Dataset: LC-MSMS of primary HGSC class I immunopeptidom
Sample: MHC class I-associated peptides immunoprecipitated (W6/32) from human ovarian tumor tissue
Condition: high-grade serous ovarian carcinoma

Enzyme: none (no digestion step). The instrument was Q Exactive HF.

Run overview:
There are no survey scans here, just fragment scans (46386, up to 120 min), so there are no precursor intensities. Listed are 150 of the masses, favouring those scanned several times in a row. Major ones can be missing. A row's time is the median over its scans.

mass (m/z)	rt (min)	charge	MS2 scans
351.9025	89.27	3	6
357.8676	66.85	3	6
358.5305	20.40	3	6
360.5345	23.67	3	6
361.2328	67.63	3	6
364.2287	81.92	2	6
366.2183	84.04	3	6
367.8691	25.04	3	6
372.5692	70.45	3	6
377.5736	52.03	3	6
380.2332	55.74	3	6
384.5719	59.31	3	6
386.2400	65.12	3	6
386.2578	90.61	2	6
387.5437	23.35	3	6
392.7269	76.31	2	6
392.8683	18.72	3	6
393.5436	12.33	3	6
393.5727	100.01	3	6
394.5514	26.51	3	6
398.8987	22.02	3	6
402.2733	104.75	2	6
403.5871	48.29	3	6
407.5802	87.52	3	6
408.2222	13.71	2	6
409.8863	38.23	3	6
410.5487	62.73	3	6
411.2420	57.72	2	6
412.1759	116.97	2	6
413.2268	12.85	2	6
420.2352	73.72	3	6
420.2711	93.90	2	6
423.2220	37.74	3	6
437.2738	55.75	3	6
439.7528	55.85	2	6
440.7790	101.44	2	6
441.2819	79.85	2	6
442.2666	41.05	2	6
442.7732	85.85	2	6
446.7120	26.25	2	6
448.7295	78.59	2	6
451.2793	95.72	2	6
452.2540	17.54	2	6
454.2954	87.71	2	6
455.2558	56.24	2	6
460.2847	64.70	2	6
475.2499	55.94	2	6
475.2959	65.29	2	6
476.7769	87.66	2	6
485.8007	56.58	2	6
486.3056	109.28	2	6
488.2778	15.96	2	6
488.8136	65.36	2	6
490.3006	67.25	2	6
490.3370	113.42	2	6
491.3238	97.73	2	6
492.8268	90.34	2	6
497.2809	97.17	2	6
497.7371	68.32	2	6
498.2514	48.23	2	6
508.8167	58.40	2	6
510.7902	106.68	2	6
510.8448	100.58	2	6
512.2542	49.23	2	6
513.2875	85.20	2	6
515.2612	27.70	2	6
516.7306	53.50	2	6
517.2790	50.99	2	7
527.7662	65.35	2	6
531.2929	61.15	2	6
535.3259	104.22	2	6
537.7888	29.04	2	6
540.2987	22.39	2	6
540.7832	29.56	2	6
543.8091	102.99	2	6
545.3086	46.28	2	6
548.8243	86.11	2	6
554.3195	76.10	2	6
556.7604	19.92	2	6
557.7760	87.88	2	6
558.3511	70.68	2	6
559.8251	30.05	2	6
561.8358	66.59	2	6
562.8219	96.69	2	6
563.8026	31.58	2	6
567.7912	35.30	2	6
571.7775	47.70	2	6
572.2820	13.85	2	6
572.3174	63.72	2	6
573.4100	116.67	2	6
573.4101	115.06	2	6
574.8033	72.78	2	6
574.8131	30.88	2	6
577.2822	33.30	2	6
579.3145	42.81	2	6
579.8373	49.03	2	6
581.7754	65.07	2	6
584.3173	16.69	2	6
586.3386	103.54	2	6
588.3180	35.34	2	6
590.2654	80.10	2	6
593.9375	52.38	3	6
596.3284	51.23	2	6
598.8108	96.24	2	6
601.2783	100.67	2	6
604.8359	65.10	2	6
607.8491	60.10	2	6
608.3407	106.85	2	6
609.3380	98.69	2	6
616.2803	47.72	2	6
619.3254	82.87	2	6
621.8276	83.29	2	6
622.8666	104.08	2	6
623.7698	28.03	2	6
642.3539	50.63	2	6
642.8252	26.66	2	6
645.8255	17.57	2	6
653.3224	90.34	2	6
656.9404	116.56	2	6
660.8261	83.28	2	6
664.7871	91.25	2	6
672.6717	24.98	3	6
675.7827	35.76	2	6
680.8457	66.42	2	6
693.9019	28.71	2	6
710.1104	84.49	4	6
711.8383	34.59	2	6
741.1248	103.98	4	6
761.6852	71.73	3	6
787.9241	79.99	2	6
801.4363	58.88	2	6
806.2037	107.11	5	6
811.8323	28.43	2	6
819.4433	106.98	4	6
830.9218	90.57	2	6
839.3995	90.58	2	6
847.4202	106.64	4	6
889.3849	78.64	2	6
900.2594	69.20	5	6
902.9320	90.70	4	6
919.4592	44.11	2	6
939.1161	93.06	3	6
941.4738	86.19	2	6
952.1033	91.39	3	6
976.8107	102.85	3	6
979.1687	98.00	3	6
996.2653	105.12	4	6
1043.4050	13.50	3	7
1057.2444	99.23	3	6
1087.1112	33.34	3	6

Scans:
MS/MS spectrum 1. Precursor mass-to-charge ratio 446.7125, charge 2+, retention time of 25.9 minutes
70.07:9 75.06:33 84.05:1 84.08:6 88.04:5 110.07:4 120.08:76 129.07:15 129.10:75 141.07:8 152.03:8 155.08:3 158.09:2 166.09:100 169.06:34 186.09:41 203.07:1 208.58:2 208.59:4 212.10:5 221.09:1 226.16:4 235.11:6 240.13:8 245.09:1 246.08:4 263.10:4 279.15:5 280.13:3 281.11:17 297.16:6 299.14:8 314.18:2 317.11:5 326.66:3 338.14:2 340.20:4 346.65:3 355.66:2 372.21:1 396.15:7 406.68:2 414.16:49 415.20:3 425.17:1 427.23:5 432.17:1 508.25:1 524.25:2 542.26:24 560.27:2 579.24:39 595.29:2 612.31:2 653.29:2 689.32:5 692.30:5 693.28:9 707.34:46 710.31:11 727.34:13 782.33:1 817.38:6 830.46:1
Interpreted peaks:
* 166.09 = y(1)
* 281.11 = y(2)
* 425.17 = y(4)
* 579.24 = y(6)
* 707.34 = y(7)
* 186.09 = b(2)
* 314.18 = b(3)
* 612.31 = b(7)
* 727.34 = b(8)
* 263.10 = y(2)-H2O
* 689.32 = y(7)-H2O
* 817.38 = y(8)-H2O
* 169.06 = b(2)-NH3
* 297.16 = b(3)-NH3
* 508.25 = b(6)-NH3
* 595.29 = b(7)-NH3
* 710.31 = b(8)-NH3
* 355.66 = b(8)-NH3++
* 158.09 = a(2)
* 155.08 = internal-PG
* 203.07 = internal-SD
* 212.10 = internal-PGG
* 226.16 = internal-KP
* 299.14 = internal-PGGS
* 317.11 = internal-GGSD
* 340.20 = internal-KPGG
* 414.16 = internal-PGGSD
* 70.07 = Imm-P
* 84.05 = Imm-Q-NH3
* 84.08 = Imm-K-NH3
* 88.04 = Imm-D
* 120.08 = Imm-F
Putative peptide: GQKPGGSDF
Conf.: 99%

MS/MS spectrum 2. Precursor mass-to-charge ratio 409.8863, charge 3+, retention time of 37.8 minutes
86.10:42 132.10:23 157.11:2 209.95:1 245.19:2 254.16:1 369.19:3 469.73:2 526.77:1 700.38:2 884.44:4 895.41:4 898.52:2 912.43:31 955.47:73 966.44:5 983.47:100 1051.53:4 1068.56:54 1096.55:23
Interpreted peaks:
* 132.10 = y(1)
* 245.19 = y(2)
* 254.16 = b(2)
* 369.19 = b(3)
* 912.43 = b(8)
* 983.47 = b(9)
* 1096.55 = b(10)
* 895.41 = b(8)-NH3
* 966.44 = b(9)-NH3
* 884.44 = a(8)
* 955.47 = a(9)
* 1068.56 = a(10)
* 86.10 = Imm-L/I
Putative peptide: RPDDRSQGAII
Conf.: 99%

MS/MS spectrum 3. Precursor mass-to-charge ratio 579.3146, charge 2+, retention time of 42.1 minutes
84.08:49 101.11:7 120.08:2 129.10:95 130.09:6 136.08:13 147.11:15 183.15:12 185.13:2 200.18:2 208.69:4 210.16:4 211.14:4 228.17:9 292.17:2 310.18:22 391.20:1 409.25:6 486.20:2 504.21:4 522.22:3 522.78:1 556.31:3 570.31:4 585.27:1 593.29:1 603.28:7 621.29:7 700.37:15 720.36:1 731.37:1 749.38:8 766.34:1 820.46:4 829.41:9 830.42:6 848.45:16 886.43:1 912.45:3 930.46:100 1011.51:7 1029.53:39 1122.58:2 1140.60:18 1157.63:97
Interpreted peaks:
* 147.11 = y(1)
* 310.18 = y(2)
* 409.25 = y(3)
* 556.31 = y(4)
* 700.37 = y(6)
* 829.41 = y(7)
* 930.46 = y(8)
* 1029.53 = y(9)
* 228.17 = b(2)
* 749.38 = b(7)
* 848.45 = b(8)
* 1011.51 = b(9)
* 129.10 = y(1)-H2O
* 130.09 = y(1)-NH3
* 292.17 = y(2)-H2O
* 912.45 = y(8)-H2O
* 210.16 = b(2)-H2O
* 211.14 = b(2)-NH3
* 731.37 = b(7)-H2O
* 101.11 = a(1)
* 200.18 = a(2)
* 820.46 = a(8)
* 570.31 = precursor-H2O++
* 1157.63 = precursor
* 391.20 = internal-GSFV
* 84.08 = Imm-K-NH3
* 120.08 = Imm-F
* 136.08 = Imm-Y
Putative peptide: KVTEGSFVYK
Conf.: 99%

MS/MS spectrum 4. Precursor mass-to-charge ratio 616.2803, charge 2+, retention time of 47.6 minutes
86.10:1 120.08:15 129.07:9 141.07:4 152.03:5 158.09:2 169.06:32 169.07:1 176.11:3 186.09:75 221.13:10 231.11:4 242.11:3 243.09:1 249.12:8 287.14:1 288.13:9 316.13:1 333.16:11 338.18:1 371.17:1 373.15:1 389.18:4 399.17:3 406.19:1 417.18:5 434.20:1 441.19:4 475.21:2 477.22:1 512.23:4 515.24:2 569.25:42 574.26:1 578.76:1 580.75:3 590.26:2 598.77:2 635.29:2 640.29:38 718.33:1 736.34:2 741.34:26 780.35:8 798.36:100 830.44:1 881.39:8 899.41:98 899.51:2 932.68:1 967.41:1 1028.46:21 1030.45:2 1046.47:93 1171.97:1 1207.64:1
Interpreted peaks:
* 338.18 = y(2)
* 441.19 = y(3)
* 512.23 = y(4)
* 569.25 = y(5)
* 640.29 = y(6)
* 741.34 = y(7)
* 371.17 = y(7)++
* 798.36 = y(8)
* 899.41 = y(9)
* 1046.47 = y(10)
* 186.09 = b(2)
* 333.16 = b(3)
* 434.20 = b(4)
* 780.35 = y(8)-H2O
* 881.39 = y(9)-H2O
* 1028.46 = y(10)-H2O
* 578.76 = y(11)-H2O++
* 169.06 = b(2)-NH3
* 316.13 = b(3)-NH3
* 417.18 = b(4)-NH3
* 574.26 = b(6)-H2O
* 158.09 = a(2)
* 129.07 = internal-AG
* 221.13 = internal-FT-CO
* 231.11 = internal-FT-H2O
* 249.12 = internal-FT
* 287.14 = internal-GTAG
* 120.08 = Imm-F
Putative peptide: GQFTGTAGACRY
Conf.: 99%

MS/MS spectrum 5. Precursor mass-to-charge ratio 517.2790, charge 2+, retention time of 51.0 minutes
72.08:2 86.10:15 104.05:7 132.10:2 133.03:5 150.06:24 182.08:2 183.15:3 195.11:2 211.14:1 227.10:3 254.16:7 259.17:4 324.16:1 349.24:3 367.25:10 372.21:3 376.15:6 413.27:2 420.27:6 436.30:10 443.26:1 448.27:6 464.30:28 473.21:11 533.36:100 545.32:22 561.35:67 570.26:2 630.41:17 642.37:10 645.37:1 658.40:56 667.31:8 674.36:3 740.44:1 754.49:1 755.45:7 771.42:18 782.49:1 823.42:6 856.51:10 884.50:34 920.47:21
Interpreted peaks:
* 150.06 = y(1)
* 376.15 = y(3)
* 473.21 = y(4)
* 570.26 = y(5)
* 667.31 = y(6)
* 823.42 = y(7)
* 920.47 = y(8)
* 211.14 = b(2)
* 367.25 = b(3)
* 464.30 = b(4)
* 561.35 = b(5)
* 658.40 = b(6)
* 755.45 = b(7)
* 884.50 = b(8)
* 349.24 = b(3)-H2O
* 183.15 = a(2)
* 436.30 = a(4)
* 533.36 = a(5)
* 630.41 = a(6)
* 856.51 = a(8)
* 195.11 = internal-PP
* 227.10 = internal-PE
* 254.16 = internal-PR
* 324.16 = internal-PPE
* 448.27 = internal-PRPP
* 545.32 = internal-PRPPP
* 642.37 = internal-PRPPPP
* 86.10 = Imm-L/I
* 104.05 = Imm-M
Putative peptide: LPRPPPPEM
Conf.: 99%

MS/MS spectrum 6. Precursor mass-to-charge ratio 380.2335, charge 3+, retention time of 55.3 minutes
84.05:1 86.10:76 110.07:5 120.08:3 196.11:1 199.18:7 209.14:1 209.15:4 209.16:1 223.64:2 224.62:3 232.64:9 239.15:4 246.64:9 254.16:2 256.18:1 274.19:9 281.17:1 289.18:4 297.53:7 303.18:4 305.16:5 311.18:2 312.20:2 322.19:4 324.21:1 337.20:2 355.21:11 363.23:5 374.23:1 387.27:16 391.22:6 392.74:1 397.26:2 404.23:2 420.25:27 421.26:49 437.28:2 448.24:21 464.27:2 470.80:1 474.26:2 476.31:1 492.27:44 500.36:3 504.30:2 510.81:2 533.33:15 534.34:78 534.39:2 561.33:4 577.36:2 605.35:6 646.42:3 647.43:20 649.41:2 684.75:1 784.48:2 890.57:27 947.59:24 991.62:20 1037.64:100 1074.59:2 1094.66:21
Interpreted peaks:
* 322.19 = y(2)
* 421.26 = y(3)
* 534.34 = y(4)
* 647.43 = y(5)
* 324.21 = y(5)++
* 784.48 = y(6)
* 392.74 = y(6)++
* 470.80 = y(7)++
* 1037.64 = y(8)
* 355.21 = b(3)
* 492.27 = b(4)
* 246.64 = b(4)++
* 605.35 = b(5)
* 303.18 = b(5)++
* 305.16 = y(2)-NH3
* 404.23 = y(3)-NH3
* 510.81 = y(8)-NH3++
* 337.20 = b(3)-H2O
* 474.26 = b(4)-H2O
* 464.27 = a(4)
* 577.36 = a(5)
* 374.23 = precursor-H2O+++
* 254.16 = internal-PR
* 256.18 = internal-VR
* 391.22 = internal-PRH
* 504.30 = internal-PRHI
* 86.10 = Imm-L/I
* 110.07 = Imm-H
* 120.08 = Imm-F
Putative peptide: TPRHIIVRF
Conf.: 99%

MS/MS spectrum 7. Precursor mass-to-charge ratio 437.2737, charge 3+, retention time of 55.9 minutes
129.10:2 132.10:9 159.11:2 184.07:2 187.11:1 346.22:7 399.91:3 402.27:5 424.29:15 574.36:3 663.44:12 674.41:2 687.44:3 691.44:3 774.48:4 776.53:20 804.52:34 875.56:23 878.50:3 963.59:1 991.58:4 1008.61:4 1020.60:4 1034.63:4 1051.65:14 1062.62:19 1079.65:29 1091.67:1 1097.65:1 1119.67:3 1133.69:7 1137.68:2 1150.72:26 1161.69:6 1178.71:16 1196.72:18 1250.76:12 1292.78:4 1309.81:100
Interpreted peaks:
* 132.10 = y(1)
* 1008.61 = b(8)
* 1079.65 = b(9)
* 1178.71 = b(10)
* 878.50 = b(7)-NH3
* 991.58 = b(8)-NH3
* 1062.62 = b(9)-NH3
* 1161.69 = b(10)-NH3
* 1051.65 = a(9)
* 1150.72 = a(10)
* 1309.81 = precursor
Putative peptide: RPRETRVIAVL
Conf.: 90%

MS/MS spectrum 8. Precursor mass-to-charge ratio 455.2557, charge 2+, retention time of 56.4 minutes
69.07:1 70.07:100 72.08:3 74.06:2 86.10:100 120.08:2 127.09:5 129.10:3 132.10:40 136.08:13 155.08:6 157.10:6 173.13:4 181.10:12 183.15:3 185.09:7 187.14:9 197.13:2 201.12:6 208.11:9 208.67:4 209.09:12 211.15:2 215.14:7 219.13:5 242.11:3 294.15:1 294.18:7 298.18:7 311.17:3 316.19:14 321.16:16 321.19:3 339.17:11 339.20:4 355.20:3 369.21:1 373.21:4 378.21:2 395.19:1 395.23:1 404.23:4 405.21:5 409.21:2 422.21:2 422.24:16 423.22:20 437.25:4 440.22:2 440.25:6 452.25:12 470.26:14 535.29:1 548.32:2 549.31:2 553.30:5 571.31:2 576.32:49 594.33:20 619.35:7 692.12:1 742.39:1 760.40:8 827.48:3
Interpreted peaks:
* 132.10 = y(1)
* 219.13 = y(2)
* 316.19 = y(3)
* 373.21 = y(4)
* 470.26 = y(5)
* 571.31 = y(6)
* 339.20 = b(3)
* 440.25 = b(4)
* 594.33 = b(6)
* 201.12 = y(2)-H2O
* 298.18 = y(3)-H2O
* 355.20 = y(4)-H2O
* 452.25 = y(5)-H2O
* 553.30 = y(6)-H2O
* 208.11 = b(2)-H2O
* 209.09 = b(2)-NH3
* 321.19 = b(3)-H2O
* 422.24 = b(4)-H2O
* 423.22 = b(4)-NH3
* 576.32 = b(6)-H2O
* 760.40 = b(8)-H2O
* 127.09 = internal-PG-CO
* 155.08 = internal-PG
* 157.10 = internal-PS-CO
* 183.15 = internal-PI-CO
* 185.09 = internal-PS
* 187.14 = internal-IT-CO
* 197.13 = internal-IT-H2O
* 211.15 = internal-PI
* 215.14 = internal-IT
* 242.11 = internal-GPS
* 339.17 = internal-PGPS
* 369.21 = internal-ITPG
* 70.07 = Imm-P
* 74.06 = Imm-T
* 86.10 = Imm-L/I
Putative peptide: QPITPGPSI
Conf.: 99%

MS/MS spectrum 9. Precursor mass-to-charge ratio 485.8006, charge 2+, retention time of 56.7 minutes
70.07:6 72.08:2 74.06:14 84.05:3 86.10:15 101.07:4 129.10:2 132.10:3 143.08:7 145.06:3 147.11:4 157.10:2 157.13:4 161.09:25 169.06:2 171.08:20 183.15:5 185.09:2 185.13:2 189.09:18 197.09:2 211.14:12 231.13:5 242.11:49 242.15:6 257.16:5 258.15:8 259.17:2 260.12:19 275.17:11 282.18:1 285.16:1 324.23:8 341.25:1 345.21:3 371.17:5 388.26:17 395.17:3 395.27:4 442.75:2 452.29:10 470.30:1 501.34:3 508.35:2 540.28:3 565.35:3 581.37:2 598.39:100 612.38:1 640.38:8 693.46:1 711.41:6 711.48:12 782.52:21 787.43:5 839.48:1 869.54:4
Interpreted peaks:
* 147.11 = y(1)
* 275.17 = y(2)
* 388.26 = y(3)
* 501.34 = y(4)
* 598.39 = y(5)
* 711.48 = y(6)
* 782.52 = y(7)
* 869.54 = y(8)
* 189.09 = b(2)
* 260.12 = b(3)
* 129.10 = y(1)-H2O
* 257.16 = y(2)-H2O
* 258.15 = y(2)-NH3
* 581.37 = y(5)-NH3
* 171.08 = b(2)-H2O
* 242.11 = b(3)-H2O
* 74.06 = a(1)
* 161.09 = a(2)
* 157.13 = internal-AL-CO
* 183.15 = internal-LP-CO
* 185.13 = internal-AL
* 211.14 = internal-LP
* 242.15 = internal-IQ
* 282.18 = internal-ALP
* 324.23 = internal-LPI
* 395.27 = internal-ALPI
* 452.29 = internal-PIIQ
* 70.07 = Imm-P
* 84.05 = Imm-Q-NH3
* 86.10 = Imm-L/I
* 101.07 = Imm-Q
Putative peptide: TSALPIIQK
Conf.: 99%

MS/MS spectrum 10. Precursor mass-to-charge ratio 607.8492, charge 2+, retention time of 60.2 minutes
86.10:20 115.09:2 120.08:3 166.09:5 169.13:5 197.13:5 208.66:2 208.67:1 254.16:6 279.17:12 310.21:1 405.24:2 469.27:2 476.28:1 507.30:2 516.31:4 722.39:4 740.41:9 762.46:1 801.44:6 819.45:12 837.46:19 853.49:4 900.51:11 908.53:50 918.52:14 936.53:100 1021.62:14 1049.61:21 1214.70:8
Interpreted peaks:
* 166.09 = y(1)
* 279.17 = y(2)
* 254.16 = b(2)
* 740.41 = b(7)
* 837.46 = b(8)
* 936.53 = b(9)
* 1049.61 = b(10)
* 722.39 = b(7)-H2O
* 819.45 = b(8)-H2O
* 918.52 = b(9)-H2O
* 516.31 = b(10)-H2O++
* 908.53 = a(9)
* 1021.62 = a(10)
* 1214.70 = precursor
* 169.13 = internal-PV-CO
* 197.13 = internal-PV
* 310.21 = internal-PVI
* 86.10 = Imm-L/I
* 120.08 = Imm-F
Putative peptide: RPKPSSSPVIF
Conf.: 99%

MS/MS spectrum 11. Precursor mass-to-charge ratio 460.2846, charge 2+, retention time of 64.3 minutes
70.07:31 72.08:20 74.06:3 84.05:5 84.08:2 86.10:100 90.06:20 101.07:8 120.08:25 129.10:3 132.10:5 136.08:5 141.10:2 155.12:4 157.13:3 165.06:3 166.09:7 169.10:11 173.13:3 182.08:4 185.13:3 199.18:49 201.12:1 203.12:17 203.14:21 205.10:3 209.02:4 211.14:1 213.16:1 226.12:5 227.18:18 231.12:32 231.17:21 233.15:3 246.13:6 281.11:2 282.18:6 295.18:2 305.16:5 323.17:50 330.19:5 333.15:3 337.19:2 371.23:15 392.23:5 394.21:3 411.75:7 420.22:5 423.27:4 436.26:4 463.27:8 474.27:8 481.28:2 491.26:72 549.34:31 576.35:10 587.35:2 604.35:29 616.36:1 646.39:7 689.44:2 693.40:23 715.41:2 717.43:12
Interpreted peaks:
* 132.10 = y(1)
* 203.14 = y(2)
* 371.23 = y(4)
* 226.12 = b(2)
* 323.17 = b(3)
* 436.26 = b(4)
* 549.34 = b(5)
* 646.39 = b(6)
* 717.43 = b(7)
* 185.13 = y(2)-H2O
* 305.16 = b(3)-H2O
* 101.07 = a(1)
* 295.18 = a(3)
* 689.44 = a(7)
* 282.18 = internal-LPA
* 70.07 = Imm-P
* 84.05 = Imm-Q-NH3
* 86.10 = Imm-L/I
Putative peptide: QPPLLPAAL
Conf.: 50%
Lower-ranked matches: AVPPALPAAL (45%)
More than one peptide fits the precursor and some of the fragments.

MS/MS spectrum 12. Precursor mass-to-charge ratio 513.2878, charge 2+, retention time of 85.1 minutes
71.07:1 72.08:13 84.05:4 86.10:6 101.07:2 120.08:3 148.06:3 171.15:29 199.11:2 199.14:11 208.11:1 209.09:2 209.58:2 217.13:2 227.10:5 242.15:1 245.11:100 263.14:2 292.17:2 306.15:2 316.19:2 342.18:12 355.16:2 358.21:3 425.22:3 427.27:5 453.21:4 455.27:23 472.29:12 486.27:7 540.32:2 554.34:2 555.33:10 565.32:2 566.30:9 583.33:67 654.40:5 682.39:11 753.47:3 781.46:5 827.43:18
Interpreted peaks:
* 148.06 = y(1)
* 245.11 = y(2)
* 292.17 = b(3)
* 486.27 = b(5)
* 583.33 = b(6)
* 682.39 = b(7)
* 781.46 = b(8)
* 227.10 = y(2)-H2O
* 565.32 = b(6)-H2O
* 555.33 = a(6)
* 654.40 = a(7)
* 753.47 = a(8)
* 171.15 = internal-VV-CO
* 199.14 = internal-VV
* 72.08 = Imm-V
* 84.05 = Imm-E-H2O
Putative peptide: PPPPPPVVPE
Conf.: 98%

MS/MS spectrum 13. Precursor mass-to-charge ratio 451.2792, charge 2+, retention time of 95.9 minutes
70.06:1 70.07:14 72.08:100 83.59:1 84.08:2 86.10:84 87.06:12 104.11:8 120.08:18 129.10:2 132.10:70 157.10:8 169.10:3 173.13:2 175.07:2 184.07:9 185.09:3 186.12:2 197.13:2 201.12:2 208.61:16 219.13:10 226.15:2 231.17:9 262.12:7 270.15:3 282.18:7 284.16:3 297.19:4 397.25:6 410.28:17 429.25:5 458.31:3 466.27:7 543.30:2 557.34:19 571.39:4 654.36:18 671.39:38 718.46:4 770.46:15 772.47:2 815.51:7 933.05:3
Interpreted peaks:
* 132.10 = y(1)
* 231.17 = y(2)
* 226.15 = b(2)
* 297.19 = b(3)
* 410.28 = b(4)
* 557.34 = b(5)
* 671.39 = b(6)
* 770.46 = b(7)
* 197.13 = b(4)-NH3++
* 654.36 = b(6)-NH3
* 169.10 = internal-PA
* 262.12 = internal-FN
* 282.18 = internal-PAL
* 429.25 = internal-PALF
* 543.30 = internal-PALFN
* 70.07 = Imm-P
* 72.08 = Imm-V
* 84.08 = Imm-K-NH3
* 86.10 = Imm-L/I
* 87.06 = Imm-N
* 120.08 = Imm-F
Putative peptide: KPALFNVL
Conf.: 99%

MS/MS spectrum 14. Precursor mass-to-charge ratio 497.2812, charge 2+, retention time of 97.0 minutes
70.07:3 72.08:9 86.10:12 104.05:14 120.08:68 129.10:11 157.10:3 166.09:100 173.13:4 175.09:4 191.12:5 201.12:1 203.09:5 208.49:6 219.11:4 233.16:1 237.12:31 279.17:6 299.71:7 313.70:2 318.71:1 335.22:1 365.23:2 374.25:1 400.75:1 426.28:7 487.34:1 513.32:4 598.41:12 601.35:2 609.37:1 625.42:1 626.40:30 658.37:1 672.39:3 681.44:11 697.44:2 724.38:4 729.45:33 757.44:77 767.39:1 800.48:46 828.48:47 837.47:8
Interpreted peaks:
* 166.09 = y(1)
* 237.12 = y(2)
* 724.38 = y(6)
* 837.47 = y(7)
* 157.10 = b(2)
* 426.28 = b(4)
* 513.32 = b(5)
* 626.40 = b(6)
* 313.70 = b(6)++
* 757.44 = b(7)
* 828.48 = b(8)
* 219.11 = y(2)-H2O
* 609.37 = b(6)-NH3
* 129.10 = a(2)
* 598.41 = a(6)
* 729.45 = a(7)
* 800.48 = a(8)
* 173.13 = internal-SL-CO
* 175.09 = internal-MA-CO
* 201.12 = internal-SL
* 203.09 = internal-MA
* 72.08 = Imm-V
* 86.10 = Imm-L/I
* 104.05 = Imm-M
* 120.08 = Imm-F
Putative peptide: GVIRSLMAF
Conf.: 99%

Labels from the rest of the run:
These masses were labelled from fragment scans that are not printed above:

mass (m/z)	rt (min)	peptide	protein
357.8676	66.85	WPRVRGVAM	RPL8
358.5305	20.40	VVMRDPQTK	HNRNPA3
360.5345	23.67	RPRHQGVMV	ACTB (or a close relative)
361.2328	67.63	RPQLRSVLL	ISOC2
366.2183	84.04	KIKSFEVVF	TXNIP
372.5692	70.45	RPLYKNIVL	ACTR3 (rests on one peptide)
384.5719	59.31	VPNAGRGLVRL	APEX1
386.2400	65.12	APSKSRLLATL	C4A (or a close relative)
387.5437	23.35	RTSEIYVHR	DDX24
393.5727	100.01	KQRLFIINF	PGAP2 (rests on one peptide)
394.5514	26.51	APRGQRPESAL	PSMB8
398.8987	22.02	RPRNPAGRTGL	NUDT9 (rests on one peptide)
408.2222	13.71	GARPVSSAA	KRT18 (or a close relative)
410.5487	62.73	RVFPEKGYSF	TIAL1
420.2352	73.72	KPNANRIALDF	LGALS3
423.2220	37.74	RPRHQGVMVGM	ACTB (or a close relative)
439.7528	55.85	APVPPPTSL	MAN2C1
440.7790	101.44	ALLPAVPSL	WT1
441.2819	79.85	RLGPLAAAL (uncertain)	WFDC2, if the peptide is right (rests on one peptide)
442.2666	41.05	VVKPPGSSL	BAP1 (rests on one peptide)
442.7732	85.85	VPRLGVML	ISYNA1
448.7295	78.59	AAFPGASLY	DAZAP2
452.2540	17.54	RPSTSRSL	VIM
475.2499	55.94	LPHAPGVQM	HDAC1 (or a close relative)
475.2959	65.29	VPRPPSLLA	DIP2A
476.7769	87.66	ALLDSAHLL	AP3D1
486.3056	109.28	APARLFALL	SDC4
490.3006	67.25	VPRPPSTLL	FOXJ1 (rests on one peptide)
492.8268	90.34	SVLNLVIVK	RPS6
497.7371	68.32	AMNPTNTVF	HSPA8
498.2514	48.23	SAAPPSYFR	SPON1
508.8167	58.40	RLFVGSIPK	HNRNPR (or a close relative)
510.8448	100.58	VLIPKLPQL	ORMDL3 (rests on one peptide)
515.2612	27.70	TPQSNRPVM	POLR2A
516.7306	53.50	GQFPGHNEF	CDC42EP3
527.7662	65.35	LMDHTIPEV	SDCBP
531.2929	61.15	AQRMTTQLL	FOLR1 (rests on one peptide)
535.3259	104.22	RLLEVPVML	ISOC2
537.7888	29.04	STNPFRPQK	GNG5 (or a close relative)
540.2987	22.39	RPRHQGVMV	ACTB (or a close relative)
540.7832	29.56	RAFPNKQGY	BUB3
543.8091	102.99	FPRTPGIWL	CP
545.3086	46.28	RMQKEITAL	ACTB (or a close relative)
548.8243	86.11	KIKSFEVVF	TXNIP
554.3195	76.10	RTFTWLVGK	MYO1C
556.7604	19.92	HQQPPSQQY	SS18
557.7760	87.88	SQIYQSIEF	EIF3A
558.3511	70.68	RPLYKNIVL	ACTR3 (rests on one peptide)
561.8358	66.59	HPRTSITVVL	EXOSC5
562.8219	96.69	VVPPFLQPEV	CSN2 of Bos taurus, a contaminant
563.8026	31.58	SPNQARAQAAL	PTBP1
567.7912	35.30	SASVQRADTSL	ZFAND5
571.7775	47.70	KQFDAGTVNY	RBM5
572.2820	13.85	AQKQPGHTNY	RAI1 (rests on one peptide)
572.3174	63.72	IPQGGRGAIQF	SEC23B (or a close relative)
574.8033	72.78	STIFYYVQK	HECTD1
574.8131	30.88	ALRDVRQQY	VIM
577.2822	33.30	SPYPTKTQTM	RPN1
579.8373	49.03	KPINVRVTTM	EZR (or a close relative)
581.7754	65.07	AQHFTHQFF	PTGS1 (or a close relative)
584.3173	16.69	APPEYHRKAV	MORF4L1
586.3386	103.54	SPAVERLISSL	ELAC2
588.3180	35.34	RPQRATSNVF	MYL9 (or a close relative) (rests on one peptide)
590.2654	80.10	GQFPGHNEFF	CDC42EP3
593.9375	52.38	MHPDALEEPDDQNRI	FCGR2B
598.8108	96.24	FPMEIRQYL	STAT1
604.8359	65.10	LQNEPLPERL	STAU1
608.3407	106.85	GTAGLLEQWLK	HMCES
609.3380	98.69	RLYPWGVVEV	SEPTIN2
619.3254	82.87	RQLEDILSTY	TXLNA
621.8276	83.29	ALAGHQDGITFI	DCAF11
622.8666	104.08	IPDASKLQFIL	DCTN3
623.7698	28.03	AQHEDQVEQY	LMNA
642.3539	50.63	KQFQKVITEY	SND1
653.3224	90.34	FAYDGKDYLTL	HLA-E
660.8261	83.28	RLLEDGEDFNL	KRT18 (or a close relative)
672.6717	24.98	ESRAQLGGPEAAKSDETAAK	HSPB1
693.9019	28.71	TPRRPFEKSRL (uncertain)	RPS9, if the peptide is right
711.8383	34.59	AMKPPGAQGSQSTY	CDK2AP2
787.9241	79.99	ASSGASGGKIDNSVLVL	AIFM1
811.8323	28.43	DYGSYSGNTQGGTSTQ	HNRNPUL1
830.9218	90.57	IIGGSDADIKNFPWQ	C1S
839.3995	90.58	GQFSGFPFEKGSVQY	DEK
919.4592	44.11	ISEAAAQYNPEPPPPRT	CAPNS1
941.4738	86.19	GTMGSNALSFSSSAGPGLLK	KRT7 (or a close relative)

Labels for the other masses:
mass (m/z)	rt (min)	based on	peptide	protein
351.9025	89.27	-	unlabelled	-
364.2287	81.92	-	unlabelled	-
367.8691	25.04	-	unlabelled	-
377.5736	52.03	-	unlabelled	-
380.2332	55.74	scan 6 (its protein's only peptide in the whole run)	TPRHIIVRF	L1RE1 (rests on one peptide)
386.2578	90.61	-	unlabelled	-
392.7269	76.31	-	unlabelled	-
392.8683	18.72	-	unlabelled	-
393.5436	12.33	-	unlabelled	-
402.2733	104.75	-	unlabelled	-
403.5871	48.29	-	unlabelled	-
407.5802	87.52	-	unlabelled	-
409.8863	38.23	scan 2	RPDDRSQGAII	EIF4G1
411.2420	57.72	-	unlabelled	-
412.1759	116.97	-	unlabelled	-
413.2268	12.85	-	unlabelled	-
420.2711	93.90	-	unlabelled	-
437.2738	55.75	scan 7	RPRETRVIAVL	CIITA
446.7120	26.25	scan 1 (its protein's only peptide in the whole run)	GQKPGGSDF	ENSA (or a close relative) (rests on one peptide)
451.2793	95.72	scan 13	KPALFNVL	PBX1
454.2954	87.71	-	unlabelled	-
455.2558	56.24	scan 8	QPITPGPSI	KDM1A
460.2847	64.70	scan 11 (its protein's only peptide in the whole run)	QPPLLPAAL (uncertain)	LRWD1, if the peptide is right (rests on one peptide)
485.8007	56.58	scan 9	TSALPIIQK	PLIN2
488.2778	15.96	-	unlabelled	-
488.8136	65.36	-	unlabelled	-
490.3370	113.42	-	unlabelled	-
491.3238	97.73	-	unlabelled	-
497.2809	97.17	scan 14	GVIRSLMAF	SF3B3
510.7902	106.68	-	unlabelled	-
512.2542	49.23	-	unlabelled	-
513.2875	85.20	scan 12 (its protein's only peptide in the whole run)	PPPPPPVVPE	ZNF628 (rests on one peptide)
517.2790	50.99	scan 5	LPRPPPPEM	SLC25A3
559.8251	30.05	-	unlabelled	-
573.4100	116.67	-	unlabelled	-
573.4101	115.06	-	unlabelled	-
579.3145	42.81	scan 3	KVTEGSFVYK	GDI2
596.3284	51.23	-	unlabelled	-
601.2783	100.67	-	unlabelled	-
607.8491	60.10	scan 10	RPKPSSSPVIF	PCBP2
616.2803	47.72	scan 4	GQFTGTAGACRY	WT1
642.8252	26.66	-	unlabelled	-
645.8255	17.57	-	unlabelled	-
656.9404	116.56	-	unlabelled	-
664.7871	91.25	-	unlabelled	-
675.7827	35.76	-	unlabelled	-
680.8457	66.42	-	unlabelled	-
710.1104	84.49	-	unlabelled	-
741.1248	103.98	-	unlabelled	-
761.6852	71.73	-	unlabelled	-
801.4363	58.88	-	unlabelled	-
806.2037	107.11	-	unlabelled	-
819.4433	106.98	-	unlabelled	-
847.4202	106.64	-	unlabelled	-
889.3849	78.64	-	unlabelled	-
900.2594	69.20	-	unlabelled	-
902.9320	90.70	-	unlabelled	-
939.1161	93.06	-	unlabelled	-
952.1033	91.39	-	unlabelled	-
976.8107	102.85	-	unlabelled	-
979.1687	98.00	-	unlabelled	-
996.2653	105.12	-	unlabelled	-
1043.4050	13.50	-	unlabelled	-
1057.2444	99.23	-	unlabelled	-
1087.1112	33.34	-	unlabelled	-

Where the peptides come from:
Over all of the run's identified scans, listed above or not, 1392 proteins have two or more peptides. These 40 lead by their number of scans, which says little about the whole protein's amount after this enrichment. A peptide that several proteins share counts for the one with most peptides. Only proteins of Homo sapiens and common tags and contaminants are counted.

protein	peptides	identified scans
Actin, cytoplasmic 1 (ACTB, P60709) (or a close relative)	36	134
Mucin-16 (MUC16, Q8WXI7)	56	128
HLA class I histocompatibility antigen, B alpha chain (HLA-B, P01889)	28	74
Keratin, type II cytoskeletal 8 (KRT8, P05787)	23	62
Hemoglobin subunit beta (HBB, P68871)	16	62
Keratin, type II cytoskeletal 7 (KRT7, P08729)	21	56
Apolipoprotein A-I (APOA1, P02647)	23	48
Vimentin (VIM, P08670)	19	45
Heat shock cognate 71 kDa protein (HSPA8, P11142)	8	45
Heterogeneous nuclear ribonucleoprotein A1 (HNRNPA1, P09651) (or a close relative)	17	44
Far upstream element-binding protein 1 (FUBP1, Q96AE4)	11	43
Heterogeneous nuclear ribonucleoprotein U (HNRNPU, Q00839)	11	40
Heterogeneous nuclear ribonucleoprotein U-like protein 1 (HNRNPUL1, Q9BUJ2)	6	38
Cytoplasmic dynein 1 heavy chain 1 (DYNC1H1, Q14204)	16	37
Fibrinogen alpha chain (FGA, P02671)	14	37
Low affinity immunoglobulin gamma Fc region receptor II-b (FCGR2B, P31994)	7	37
Keratin, type I cytoskeletal 18 (KRT18, P05783)	16	36
Integrin beta-4 (ITGB4, P16144)	14	35
Putative PIP5K1A and PSMD4-like protein (PIPSL, A2A3N6) (or a close relative)	5	35
Syntenin-1 (SDCBP, O00560)	5	35
Keratin, type I cytoskeletal 19 (KRT19, P08727)	13	34
Filamin-A (FLNA, P21333)	11	33
Immunoglobulin gamma-1 heavy chain (P0DOX5)	10	33
ATP-dependent RNA helicase DDX24 (DDX24, Q9GZR7)	10	33
Eukaryotic translation initiation factor 4 gamma 1 (EIF4G1, Q04637)	8	33
Mortality factor 4-like protein 1 (MORF4L1, Q9UBU8)	7	33
Thioredoxin-interacting protein (TXNIP, Q9H3M7)	9	32
Protein OS-9 (OS9, Q13438)	7	32
Elongation factor 1-alpha 1 (EEF1A1, P68104) (or a close relative)	5	32
NADH dehydrogenase [ubiquinone] 1 alpha subcomplex subunit 3 (NDUFA3, O95167)	4	32
Microtubule-associated protein 4 (MAP4, P27816)	13	31
Microtubule-actin cross-linking factor 1, isoforms 1/2/3/4/5 (MACF1, Q9UPN3)	13	30
Catenin beta-1 (CTNNB1, P35222)	9	30
Plectin (PLEC, Q15149)	14	28
Catenin alpha-1 (CTNNA1, P35221)	14	27
Large ribosomal subunit protein uL2 (RPL8, P62917)	5	27
Long-chain-fatty-acid--CoA ligase 4 (ACSL4, O60488)	5	27
Collagen alpha-3(VI) chain (COL6A3, P12111)	15	26
Myosin-9 (MYH9, P35579)	9	26
L-xylulose reductase (DCXR, Q7Z4W1)	8	26